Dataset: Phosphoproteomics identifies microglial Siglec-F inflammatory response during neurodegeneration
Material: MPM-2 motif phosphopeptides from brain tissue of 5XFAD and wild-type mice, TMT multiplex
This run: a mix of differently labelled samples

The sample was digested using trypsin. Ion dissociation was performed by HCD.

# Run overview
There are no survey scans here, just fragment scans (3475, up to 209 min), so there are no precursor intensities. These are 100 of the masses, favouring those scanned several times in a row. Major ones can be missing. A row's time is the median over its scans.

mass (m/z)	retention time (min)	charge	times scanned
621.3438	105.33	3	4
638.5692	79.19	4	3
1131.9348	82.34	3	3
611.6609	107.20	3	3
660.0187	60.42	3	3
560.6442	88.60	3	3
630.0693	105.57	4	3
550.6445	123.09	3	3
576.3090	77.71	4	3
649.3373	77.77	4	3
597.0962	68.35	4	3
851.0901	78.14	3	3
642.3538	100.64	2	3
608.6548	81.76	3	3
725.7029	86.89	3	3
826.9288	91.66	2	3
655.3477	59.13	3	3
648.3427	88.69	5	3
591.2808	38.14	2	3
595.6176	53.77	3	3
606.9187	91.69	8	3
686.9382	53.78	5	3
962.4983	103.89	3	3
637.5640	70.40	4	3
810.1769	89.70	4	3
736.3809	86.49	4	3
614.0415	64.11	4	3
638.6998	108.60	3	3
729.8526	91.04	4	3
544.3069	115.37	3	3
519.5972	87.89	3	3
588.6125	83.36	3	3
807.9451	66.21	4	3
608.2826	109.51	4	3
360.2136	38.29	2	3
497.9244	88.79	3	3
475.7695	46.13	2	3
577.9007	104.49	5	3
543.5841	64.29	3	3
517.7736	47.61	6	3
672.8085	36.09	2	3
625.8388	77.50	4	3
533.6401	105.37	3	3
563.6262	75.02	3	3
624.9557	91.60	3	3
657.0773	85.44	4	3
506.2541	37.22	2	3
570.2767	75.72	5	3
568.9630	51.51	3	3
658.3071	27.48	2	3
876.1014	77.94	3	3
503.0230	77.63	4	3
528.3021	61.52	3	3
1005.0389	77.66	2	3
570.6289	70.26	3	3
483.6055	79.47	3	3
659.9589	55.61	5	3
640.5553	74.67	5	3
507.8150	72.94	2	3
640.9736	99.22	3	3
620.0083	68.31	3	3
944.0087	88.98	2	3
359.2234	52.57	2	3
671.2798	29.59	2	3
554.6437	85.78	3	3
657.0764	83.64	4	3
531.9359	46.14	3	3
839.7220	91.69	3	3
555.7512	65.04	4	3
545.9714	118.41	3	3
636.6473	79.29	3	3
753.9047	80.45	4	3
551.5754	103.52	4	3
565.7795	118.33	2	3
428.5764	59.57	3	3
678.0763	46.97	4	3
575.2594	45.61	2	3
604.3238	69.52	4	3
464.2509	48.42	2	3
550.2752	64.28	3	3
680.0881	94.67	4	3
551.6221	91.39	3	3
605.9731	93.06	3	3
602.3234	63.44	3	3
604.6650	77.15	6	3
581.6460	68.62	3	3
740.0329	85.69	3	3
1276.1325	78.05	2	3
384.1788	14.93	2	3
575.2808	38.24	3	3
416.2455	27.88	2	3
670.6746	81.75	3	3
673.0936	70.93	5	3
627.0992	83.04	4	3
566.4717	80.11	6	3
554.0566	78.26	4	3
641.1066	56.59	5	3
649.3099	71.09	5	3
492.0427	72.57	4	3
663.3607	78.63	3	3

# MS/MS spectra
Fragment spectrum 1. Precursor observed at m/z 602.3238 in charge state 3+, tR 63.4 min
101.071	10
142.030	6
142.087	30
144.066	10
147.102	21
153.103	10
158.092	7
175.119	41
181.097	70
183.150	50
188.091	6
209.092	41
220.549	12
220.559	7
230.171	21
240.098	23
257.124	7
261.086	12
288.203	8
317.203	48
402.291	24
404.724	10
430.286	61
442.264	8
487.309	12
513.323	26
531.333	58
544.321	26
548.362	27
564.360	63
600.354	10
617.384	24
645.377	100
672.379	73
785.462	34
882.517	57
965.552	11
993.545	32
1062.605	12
Proposed peptides:
  (+229.16)-SLTNPT(+79.97)PIQQQLR [firm, 99%]
From: RAS protein activator like 2 (Rasal2, E9PW37)
Peak identities:
Imm-Q 101.071
y1-NH3+ 158.092
y1+ 175.119
intact tag 230.171
internal-QQ 257.124
y2+ 288.203
b1+ 317.203
a2+ 402.291
b2+ 430.286
b3-H2O+ 513.323
b3+ 531.333
y4+ 544.321
a4+ 617.384
b4+ 645.377
y5+ 672.379
y6+ 785.462
y7+ 882.517
y8-H3PO4+ 965.552
y9-H3PO4+ 1062.605

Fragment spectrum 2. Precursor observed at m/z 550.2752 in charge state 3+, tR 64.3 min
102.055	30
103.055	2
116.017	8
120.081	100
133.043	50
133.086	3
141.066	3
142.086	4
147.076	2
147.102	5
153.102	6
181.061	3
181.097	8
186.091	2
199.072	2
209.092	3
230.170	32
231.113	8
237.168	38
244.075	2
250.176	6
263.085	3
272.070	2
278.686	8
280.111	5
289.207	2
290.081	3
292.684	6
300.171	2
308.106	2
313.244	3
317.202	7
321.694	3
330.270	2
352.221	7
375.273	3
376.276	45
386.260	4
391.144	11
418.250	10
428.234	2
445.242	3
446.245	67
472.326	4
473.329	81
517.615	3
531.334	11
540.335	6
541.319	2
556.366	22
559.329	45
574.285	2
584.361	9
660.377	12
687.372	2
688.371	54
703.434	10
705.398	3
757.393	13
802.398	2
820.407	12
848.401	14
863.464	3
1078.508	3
Proposed peptides:
  (+229.16)-SEIEC(+57.02)FT(+79.97)PK(+229.16) [firm, 99%]
From: Metabotropic glutamate receptor 5 (Grm5, Q3UVX5)
Peak identities:
Imm-E 102.055
Imm-F 120.081
Imm-C(cam) 133.043
intact tag 230.170
y2++ 237.168
internal-EC(+57.02)-H2O 272.070
y3-H3PO4++ 278.686
internal-C(+57.02)F-CO 280.111
a1+ 289.207
internal-EC(+57.02) 290.081
internal-C(+57.02)F 308.106
b1+ 317.202
y4-H3PO4++ 352.221
y1+ 376.276
a2+ 418.250
b2-H2O+ 428.234
b2+ 446.245
y2+ 473.329
precursor-H3PO4+++ 517.615
a3+ 531.334
b3-H2O+ 541.319
y3-H3PO4+ 556.366
b3+ 559.329
a4+ 660.377
b4+ 688.371
y4-H3PO4+ 703.434
a5+ 820.407
b5+ 848.401
y5-H3PO4+ 863.464
b7-H3PO4+ 1078.508

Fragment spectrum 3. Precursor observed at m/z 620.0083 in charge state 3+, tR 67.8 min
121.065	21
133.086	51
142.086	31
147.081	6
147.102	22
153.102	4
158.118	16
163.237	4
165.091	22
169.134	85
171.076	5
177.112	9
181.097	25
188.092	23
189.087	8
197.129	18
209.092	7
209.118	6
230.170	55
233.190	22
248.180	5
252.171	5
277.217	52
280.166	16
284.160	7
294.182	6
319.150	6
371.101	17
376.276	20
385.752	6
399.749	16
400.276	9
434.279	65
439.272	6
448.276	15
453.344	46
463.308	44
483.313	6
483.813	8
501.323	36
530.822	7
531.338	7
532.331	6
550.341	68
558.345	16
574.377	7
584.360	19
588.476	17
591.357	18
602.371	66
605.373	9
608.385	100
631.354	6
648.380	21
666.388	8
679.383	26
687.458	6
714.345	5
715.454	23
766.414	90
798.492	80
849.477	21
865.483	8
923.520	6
Proposed peptides:
  (+229.16)-GLTTLT(+79.97)PVSESSK(+229.16) [firm, 99%]
From: Sodium- and chloride-dependent creatine transporter 1 (Slc6a8, Q8VBW1)
Peak identities:
intact tag 230.170
internal-PVS 284.160
y1+ 376.276
b2+ 400.276
y2+ 463.308
b3-H2O+ 483.313
b3+ 501.323
y3-H2O+ 532.331
y3+ 550.341
a4+ 574.377
b4-H2O+ 584.360
b4+ 602.371
y4+ 679.383
a5+ 687.458
b5+ 715.454
y5+ 766.414
b6-H3PO4+ 798.492
y6+ 865.483

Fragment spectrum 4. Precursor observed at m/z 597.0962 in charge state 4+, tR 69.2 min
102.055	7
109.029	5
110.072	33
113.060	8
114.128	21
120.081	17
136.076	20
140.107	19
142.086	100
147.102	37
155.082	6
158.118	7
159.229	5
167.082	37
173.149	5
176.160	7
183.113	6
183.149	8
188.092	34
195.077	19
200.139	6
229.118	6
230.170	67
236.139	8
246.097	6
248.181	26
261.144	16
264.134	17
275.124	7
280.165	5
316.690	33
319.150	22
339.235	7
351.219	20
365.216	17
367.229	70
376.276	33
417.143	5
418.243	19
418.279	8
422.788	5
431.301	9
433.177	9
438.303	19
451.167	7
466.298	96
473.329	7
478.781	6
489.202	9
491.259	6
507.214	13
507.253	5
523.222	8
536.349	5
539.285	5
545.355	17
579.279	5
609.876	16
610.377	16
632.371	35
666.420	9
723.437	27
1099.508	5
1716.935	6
Proposed peptides:
  (+229.16)-HVPS(+79.97)PLNLEEVQK(+229.16)K(+229.16) [firm, 99%]
From: SH3-containing GRB2-like protein 3-interacting protein 1 (Sgip1, Q8VD37)
Peak identities:
Imm-E 102.055
Imm-H 110.072
intact tag 230.170
b4-H3PO4++ 316.690
a1+ 339.235
b5-H3PO4++ 365.216
b1+ 367.229
y1+ 376.276
y3-NH3++ 422.788
y3++ 431.301
a2+ 438.303
b2+ 466.298
b7-H3PO4++ 478.781
y5-H2O++ 536.349
y5++ 545.355
y6++ 609.876
y6++ isotope 610.377
b4-H3PO4+ 632.371
y7++ 666.420
y8++ 723.437

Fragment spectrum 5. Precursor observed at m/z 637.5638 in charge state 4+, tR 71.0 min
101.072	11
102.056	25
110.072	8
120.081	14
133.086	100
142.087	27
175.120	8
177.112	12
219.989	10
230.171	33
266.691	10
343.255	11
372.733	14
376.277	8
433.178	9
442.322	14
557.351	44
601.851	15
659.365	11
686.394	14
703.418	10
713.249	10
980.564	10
Proposed peptides:
  (+229.16)-IVDEQGDM(+15.99)DFQIS(+79.97)PDRK(+229.16) [good, 90%]
From: Ankyrin-2 (Ank2, Q8C8R3)
Peak identities:
Imm-Q 101.072
Imm-E 102.056
Imm-F 120.081
intact tag 230.171
y2++ 266.691
b1+ 343.255
y4++ 372.733
y1+ 376.277
b2+ 442.322
b3+ 557.351
b4+ 686.394

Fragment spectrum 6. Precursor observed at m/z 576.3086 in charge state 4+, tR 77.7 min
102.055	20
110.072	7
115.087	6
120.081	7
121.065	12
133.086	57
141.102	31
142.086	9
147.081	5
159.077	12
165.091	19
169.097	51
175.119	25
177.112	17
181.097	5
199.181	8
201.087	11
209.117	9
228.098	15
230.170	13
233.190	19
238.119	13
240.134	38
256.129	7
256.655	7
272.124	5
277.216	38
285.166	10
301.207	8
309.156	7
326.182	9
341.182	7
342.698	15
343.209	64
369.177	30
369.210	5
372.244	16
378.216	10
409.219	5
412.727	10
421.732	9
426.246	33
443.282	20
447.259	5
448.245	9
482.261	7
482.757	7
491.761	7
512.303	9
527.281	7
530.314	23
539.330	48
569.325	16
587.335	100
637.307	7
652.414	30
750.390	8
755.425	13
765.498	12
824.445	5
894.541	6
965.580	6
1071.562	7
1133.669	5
Proposed peptides:
  (+229.16)-AAASGPASASAPAAEILLT(+79.97)PAR [firm, 99%]
From: Integral membrane protein 2C (Itm2c, Q91VK4)
Peak identities:
Imm-E 102.055
internal-PA-CO 141.102
internal-AS 159.077
internal-PA 169.097
y1+ 175.119
internal-AE 201.087
intact tag 230.170
internal-PAS-H2O 238.119
internal-APA 240.134
internal-PAS 256.129
internal-AAE 272.124
b1+ 301.207
y3-NH3+ 326.182
y3+ 343.209
internal-PAAE 369.177
b2+ 372.244
y4-H3PO4+ 426.246
b3+ 443.282
internal-PAAEI 482.261
b4-H2O+ 512.303
b4+ 530.314
y5-H3PO4+ 539.330
b5-H2O+ 569.325
b5+ 587.335
y5+ 637.307
y6-H3PO4+ 652.414
y6+ 750.390
b7+ 755.425
y7-H3PO4+ 765.498
b8-H2O+ 824.445
y8-H3PO4+ 894.541
y9-H3PO4+ 965.580
b11+ 1071.562
y11-H3PO4+ 1133.669

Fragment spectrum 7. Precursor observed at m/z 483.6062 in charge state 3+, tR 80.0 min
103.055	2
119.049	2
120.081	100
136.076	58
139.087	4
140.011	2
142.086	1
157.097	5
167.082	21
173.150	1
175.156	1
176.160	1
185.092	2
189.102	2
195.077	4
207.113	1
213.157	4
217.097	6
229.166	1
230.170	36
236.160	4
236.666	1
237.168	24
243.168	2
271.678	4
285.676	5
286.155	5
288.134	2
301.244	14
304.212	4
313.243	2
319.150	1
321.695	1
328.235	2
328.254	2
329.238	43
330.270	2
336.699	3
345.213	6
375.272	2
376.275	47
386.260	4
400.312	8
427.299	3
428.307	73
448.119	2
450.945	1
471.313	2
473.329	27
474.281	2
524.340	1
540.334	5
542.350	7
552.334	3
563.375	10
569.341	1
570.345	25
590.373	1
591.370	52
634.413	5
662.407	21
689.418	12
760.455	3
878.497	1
Proposed peptides:
  (+229.16)-VVYAFS(+79.97)PK(+229.16) [firm, 99%]
From: Rho GTPase-activating protein 32 (Arhgap32, Q811P8)
Peak identities:
Imm-F 120.081
Imm-Y 136.076
intact tag 230.170
y2++ 237.168
y3-H3PO4++ 271.678
a1+ 301.244
b1+ 329.238
y4-H3PO4++ 345.213
y1+ 376.275
a2+ 400.312
b2+ 428.307
precursor-H3PO4+++ 450.945
y2+ 473.329
y3-H3PO4+ 542.350
a3+ 563.375
b3+ 591.370
a4+ 634.413
b4+ 662.407
y4-H3PO4+ 689.418
y5-H3PO4+ 760.455
b6-H3PO4+ 878.497

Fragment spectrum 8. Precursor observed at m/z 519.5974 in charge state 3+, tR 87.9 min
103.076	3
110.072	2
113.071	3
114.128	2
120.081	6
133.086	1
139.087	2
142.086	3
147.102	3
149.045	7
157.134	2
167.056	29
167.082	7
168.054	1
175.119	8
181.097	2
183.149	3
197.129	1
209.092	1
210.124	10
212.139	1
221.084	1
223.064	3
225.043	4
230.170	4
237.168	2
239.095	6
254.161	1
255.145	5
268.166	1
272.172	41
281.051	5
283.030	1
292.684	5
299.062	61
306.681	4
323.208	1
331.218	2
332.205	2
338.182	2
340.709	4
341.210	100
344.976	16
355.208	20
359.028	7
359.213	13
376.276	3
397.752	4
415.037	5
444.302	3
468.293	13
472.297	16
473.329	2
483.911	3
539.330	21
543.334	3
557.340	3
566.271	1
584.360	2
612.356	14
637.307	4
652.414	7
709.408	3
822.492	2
Proposed peptides:
  (+229.16)-ELAS(+79.97)PLALT(+79.97)PR [firm, 99%]
From: Nuclear pore membrane glycoprotein 210 (Nup210, Q9QY81)
Peak identities:
y1+ 175.119
intact tag 230.170
y2-H2O+ 254.161
y2-NH3+ 255.145
y2+ 272.172
a1+ 331.218
y3-H3PO4+ 355.208
b1+ 359.213
a2+ 444.302
y4-H3PO4+ 468.293
b2+ 472.297
y5-H3PO4+ 539.330
b3+ 543.334
y4+ 566.271
b4-H3PO4+ 612.356
y5+ 637.307
y6-H3PO4+ 652.414
b5-H3PO4+ 709.408
b6-H3PO4+ 822.492

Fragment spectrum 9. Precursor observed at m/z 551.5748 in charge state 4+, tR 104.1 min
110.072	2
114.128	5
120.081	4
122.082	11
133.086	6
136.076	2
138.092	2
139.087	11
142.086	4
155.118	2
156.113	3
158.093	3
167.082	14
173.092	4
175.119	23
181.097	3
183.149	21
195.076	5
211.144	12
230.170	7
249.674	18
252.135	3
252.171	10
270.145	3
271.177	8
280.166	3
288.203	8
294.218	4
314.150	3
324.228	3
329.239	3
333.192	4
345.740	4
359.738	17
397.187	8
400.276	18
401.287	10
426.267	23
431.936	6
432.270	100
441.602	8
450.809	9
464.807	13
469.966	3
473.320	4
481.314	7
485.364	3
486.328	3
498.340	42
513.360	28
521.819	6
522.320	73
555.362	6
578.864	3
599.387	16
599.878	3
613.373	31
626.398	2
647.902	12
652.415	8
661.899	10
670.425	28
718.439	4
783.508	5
Proposed peptides:
  (+229.16)-K(+229.16)MPLDLS(+79.97)PLATPIIR [firm, 99%]
From: Cyclic AMP-dependent transcription factor ATF-2 (Atf2, P16951)
Peak identities:
y1-NH3+ 158.093
internal-AT 173.092
y1+ 175.119
internal-PL-CO 183.149
internal-PL 211.144
intact tag 230.170
y4++ 249.674
internal-ATP-H2O 252.135
internal-ATP 270.145
y2-NH3+ 271.177
y2+ 288.203
b1++ 294.218
internal-PII 324.228
b2++ 359.738
y3+ 401.287
y8-NH3++ 432.270
b4++ 464.807
y4-NH3+ 481.314
y4+ 498.340
b5++ 522.320
b6++ 578.864
y5+ 599.387
b7-H3PO4++ 613.373
y6-H2O+ 652.415
b8-H3PO4++ 661.899
y6+ 670.425
b9-H3PO4++ 718.439
y7+ 783.508

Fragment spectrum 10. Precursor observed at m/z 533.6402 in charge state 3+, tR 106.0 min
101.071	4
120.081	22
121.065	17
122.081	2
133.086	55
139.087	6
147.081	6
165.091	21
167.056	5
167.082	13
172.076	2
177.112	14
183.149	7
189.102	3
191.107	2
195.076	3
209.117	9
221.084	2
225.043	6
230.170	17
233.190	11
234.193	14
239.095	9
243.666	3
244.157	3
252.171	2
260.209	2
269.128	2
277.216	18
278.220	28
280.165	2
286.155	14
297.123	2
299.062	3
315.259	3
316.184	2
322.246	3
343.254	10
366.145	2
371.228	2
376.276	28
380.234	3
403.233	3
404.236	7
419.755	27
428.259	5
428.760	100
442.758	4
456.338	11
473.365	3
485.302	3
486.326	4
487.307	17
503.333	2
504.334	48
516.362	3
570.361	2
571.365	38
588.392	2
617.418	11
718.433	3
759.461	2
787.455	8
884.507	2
Proposed peptides:
  (+229.16)-LLDFS(+79.97)PIQK(+229.16) [firm, 99%]
From: X-linked retinitis pigmentosa GTPase regulator (Rpgr, Q9R0X5)
Peak identities:
Imm-Q 101.071
Imm-F 120.081
intact tag 230.170
y2-NH3++ 244.157
a1+ 315.259
b1+ 343.254
y1+ 376.276
b2+ 456.338
y2-H2O+ 486.326
y2-NH3+ 487.307
y2+ 504.334
b3+ 571.365
y3+ 617.418
b4+ 718.433
b5-H3PO4+ 787.455
b6-H3PO4+ 884.507

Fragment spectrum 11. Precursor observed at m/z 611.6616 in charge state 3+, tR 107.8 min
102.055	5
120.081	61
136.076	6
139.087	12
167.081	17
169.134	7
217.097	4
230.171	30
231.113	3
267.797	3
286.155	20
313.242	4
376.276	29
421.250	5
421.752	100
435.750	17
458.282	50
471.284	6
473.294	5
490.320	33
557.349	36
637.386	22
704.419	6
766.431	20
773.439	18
Proposed peptides:
  (+229.16)-IDVFS(+79.97)PVEFNK(+229.16) [firm, 99%]
From: Vacuolar protein sorting-associated protein 51 homolog (Vps51, Q3UVL4)
Peak identities:
Imm-E 102.055
Imm-F 120.081
intact tag 230.171
y1+ 376.276
b2+ 458.282
y2-NH3+ 473.294
y2+ 490.320
b3+ 557.349
y3+ 637.386
b4+ 704.419
y4+ 766.431
b5-H3PO4+ 773.439

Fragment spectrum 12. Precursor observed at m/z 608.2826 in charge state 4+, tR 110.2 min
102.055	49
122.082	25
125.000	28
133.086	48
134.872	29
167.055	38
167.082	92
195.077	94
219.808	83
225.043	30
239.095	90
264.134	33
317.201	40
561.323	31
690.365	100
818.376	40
Proposed peptides:
  (+229.16)-SPFEIIS(+79.97)PPAS(+79.97)PPEMTGQR [tentative, 55%]
From: Microtubule-associated protein 1A (Map1a, Q9QYR6), if the peptide is right
Peak identities:
Imm-E 102.055
b1+ 317.201
b3+ 561.323
b4+ 690.365
y7+ 818.376

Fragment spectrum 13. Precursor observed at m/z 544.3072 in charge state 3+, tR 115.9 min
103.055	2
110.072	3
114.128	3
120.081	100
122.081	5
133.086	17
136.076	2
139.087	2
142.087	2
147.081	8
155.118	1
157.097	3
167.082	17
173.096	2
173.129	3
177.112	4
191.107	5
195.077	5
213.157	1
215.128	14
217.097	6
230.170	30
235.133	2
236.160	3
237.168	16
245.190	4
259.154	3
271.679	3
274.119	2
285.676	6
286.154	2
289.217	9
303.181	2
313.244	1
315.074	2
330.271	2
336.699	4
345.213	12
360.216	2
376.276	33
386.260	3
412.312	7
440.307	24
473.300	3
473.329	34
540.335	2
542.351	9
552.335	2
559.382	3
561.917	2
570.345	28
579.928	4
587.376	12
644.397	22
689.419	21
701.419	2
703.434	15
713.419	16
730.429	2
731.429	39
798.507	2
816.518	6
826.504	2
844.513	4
Proposed peptides:
  (+229.16)-PLFGSIFS(+79.97)PK(+229.16) [firm, 99%]
From: Protein chibby homolog 1 (Cby1, Q9D1C2)
Peak identities:
Imm-F 120.081
intact tag 230.170
y2++ 237.168
y3-H3PO4++ 271.679
internal-FS(+79.97) 315.074
y4-H3PO4++ 345.213
y1+ 376.276
a2+ 412.312
b2+ 440.307
y2+ 473.329
y3-H3PO4+ 542.351
a3+ 559.382
b3+ 587.376
b4+ 644.397
y4-H3PO4+ 689.419
a5+ 703.434
b5-H2O+ 713.419
b5+ 731.429
a6+ 816.518
b6-H2O+ 826.504
b6+ 844.513

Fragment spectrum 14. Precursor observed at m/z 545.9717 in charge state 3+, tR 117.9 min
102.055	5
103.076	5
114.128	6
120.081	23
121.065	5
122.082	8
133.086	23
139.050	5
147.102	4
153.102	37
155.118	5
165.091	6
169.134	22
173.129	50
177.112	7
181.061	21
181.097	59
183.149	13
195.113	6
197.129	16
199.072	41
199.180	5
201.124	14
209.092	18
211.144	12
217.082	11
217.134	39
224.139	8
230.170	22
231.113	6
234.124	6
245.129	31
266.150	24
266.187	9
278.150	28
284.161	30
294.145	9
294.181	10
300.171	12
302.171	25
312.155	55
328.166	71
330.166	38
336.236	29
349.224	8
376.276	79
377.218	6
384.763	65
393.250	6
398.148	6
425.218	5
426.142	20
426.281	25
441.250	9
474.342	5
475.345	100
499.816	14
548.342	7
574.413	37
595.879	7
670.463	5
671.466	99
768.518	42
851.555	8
Proposed peptides:
  (+42.01)-SSILPFT(+79.97)PPVVK(+229.16) [firm, 99%]
From: Mothers against decapentaplegic homolog 2 (Smad2, Q62432)
Peak identities:
a1+ 102.055
Imm-F 120.081
internal-PV-CO 169.134
internal-SI-CO 173.129
internal-LP-CO 183.149
internal-PP 195.113
internal-PV 197.129
b2-H2O+ 199.072
internal-SI 201.124
internal-LP 211.144
b2+ 217.082
internal-PF-CO 217.134
intact tag 230.170
internal-PF 245.129
internal-PPV 294.181
a3+ 302.171
b3-H2O+ 312.155
b3+ 330.166
y4++ 336.236
y1+ 376.276
y5++ 384.763
internal-PPVV 393.250
internal-PFT(+79.97) 426.142
y6-H3PO4++ 426.281
y2+ 475.345
y7-H3PO4++ 499.816
y8-H3PO4++ 548.342
y3+ 574.413
y4+ 671.466
y5+ 768.518
y6-H3PO4+ 851.555

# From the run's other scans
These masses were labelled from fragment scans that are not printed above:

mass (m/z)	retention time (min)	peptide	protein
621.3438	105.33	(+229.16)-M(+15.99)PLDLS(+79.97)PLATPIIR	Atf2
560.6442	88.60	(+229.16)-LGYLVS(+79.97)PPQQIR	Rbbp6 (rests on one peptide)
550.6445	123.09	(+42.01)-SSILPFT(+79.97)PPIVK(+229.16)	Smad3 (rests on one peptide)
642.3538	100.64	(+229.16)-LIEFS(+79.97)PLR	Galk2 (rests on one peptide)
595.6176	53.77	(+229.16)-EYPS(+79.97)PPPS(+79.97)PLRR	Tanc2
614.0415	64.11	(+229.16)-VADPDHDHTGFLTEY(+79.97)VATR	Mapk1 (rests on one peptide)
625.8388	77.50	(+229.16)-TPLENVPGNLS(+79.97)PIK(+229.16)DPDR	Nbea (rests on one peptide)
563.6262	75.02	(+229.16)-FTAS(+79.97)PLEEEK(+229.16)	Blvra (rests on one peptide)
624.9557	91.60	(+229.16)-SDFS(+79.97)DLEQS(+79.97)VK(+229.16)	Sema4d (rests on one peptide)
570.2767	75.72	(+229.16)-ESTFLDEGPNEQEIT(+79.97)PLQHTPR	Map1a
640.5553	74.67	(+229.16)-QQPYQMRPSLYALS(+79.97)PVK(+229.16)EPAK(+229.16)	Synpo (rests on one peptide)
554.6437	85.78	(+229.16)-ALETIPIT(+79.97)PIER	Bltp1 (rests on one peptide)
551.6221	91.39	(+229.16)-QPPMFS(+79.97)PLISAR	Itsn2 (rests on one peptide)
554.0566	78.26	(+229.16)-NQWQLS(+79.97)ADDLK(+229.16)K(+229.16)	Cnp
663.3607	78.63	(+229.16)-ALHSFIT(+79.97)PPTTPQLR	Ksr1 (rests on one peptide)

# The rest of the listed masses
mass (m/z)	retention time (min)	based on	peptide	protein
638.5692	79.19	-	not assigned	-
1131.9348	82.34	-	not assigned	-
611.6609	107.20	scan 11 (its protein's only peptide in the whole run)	(+229.16)-IDVFS(+79.97)PVEFNK(+229.16)	Vps51 (rests on one peptide)
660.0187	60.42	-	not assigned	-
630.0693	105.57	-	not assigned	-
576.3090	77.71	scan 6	(+229.16)-AAASGPASASAPAAEILLT(+79.97)PAR	Itm2c
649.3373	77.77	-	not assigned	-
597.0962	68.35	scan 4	(+229.16)-HVPS(+79.97)PLNLEEVQK(+229.16)K(+229.16)	Sgip1
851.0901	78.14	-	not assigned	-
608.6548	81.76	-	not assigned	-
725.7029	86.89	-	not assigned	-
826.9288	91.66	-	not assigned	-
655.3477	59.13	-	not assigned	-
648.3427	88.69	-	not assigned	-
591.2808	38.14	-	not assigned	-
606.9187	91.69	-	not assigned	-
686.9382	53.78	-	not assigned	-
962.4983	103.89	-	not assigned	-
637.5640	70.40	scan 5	(+229.16)-IVDEQGDM(+15.99)DFQIS(+79.97)PDRK(+229.16)	Ank2
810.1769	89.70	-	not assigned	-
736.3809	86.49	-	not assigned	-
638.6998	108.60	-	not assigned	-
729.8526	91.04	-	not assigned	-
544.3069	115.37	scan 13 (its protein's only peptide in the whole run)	(+229.16)-PLFGSIFS(+79.97)PK(+229.16)	Cby1 (rests on one peptide)
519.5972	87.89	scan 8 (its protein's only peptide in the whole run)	(+229.16)-ELAS(+79.97)PLALT(+79.97)PR	Nup210 (rests on one peptide)
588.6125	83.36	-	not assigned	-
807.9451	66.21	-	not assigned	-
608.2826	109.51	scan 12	(+229.16)-SPFEIIS(+79.97)PPAS(+79.97)PPEMTGQR (uncertain)	Map1a, if the peptide is right
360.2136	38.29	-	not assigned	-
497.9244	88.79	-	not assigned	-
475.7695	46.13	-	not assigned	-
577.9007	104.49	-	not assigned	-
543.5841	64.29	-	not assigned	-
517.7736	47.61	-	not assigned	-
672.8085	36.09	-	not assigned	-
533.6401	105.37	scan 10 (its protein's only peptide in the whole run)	(+229.16)-LLDFS(+79.97)PIQK(+229.16)	Rpgr (rests on one peptide)
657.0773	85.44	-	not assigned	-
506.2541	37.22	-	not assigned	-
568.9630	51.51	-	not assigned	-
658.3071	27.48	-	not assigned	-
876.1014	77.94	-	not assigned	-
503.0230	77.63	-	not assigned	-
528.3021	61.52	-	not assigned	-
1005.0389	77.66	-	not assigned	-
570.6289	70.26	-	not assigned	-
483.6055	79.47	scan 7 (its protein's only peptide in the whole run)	(+229.16)-VVYAFS(+79.97)PK(+229.16)	Arhgap32 (rests on one peptide)
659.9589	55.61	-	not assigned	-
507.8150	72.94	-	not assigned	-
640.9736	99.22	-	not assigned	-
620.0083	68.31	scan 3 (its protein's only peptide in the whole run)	(+229.16)-GLTTLT(+79.97)PVSESSK(+229.16)	Slc6a8 (rests on one peptide)
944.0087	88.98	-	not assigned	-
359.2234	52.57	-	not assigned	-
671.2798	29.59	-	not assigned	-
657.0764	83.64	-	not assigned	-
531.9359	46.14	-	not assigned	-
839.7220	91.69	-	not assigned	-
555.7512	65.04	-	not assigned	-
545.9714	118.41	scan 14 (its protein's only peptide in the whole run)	(+42.01)-SSILPFT(+79.97)PPVVK(+229.16)	Smad2 (rests on one peptide)
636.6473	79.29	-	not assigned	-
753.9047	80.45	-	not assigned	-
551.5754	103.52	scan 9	(+229.16)-K(+229.16)MPLDLS(+79.97)PLATPIIR	Atf2
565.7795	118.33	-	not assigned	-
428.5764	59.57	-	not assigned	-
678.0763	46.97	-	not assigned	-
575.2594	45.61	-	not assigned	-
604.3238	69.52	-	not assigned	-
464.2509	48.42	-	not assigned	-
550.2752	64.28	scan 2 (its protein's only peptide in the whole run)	(+229.16)-SEIEC(+57.02)FT(+79.97)PK(+229.16)	Grm5 (rests on one peptide)
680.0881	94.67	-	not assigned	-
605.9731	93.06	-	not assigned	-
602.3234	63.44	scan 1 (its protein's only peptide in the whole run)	(+229.16)-SLTNPT(+79.97)PIQQQLR	Rasal2 (rests on one peptide)
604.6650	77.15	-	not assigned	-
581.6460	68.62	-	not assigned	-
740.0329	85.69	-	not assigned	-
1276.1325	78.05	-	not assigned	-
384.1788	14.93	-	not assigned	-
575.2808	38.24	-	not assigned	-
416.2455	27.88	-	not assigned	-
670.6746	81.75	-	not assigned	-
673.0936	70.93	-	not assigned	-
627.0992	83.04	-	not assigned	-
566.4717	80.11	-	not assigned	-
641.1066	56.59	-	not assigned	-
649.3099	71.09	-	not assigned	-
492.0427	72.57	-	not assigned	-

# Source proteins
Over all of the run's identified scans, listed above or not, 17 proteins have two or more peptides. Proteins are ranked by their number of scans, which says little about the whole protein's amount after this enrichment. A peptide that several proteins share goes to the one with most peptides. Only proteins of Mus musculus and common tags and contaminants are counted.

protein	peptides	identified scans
Microtubule-associated protein 1A (Map1a, Q9QYR6)	4	40
Ankyrin-2 (Ank2, Q8C8R3)	4	21
PHD finger protein 24 (Phf24, Q80TL4)	2	21
Microtubule-associated protein 1B (Map1b, P14873)	4	20
Hepatocyte growth factor-regulated tyrosine kinase substrate (Hgs, Q99LI8)	2	18
Stathmin (Stmn1, P54227)	4	17
Protein TANC2 (Tanc2, A2A690)	2	17
2',3'-cyclic-nucleotide 3'-phosphodiesterase (Cnp, P16330)	3	14
Protein bassoon (Bsn, O88737)	4	12
Cyclic AMP-dependent transcription factor ATF-2 (Atf2, P16951)	2	12
Rho guanine nucleotide exchange factor 11 (Arhgef11, Q68FM7)	2	11
SH3-containing GRB2-like protein 3-interacting protein 1 (Sgip1, Q8VD37)	3	8
Auxilin (Dnajc6, Q80TZ3)	2	8
Bisphosphoglycerate mutase (Bpgm, P15327)	2	6
Integral membrane protein 2C (Itm2c, Q91VK4)	2	6
B-cell lymphoma/leukemia 11B (Bcl11b, Q99PV8)	2	3
[F-actin]-monooxygenase MICAL3 (Mical3, Q8CJ19)	2	3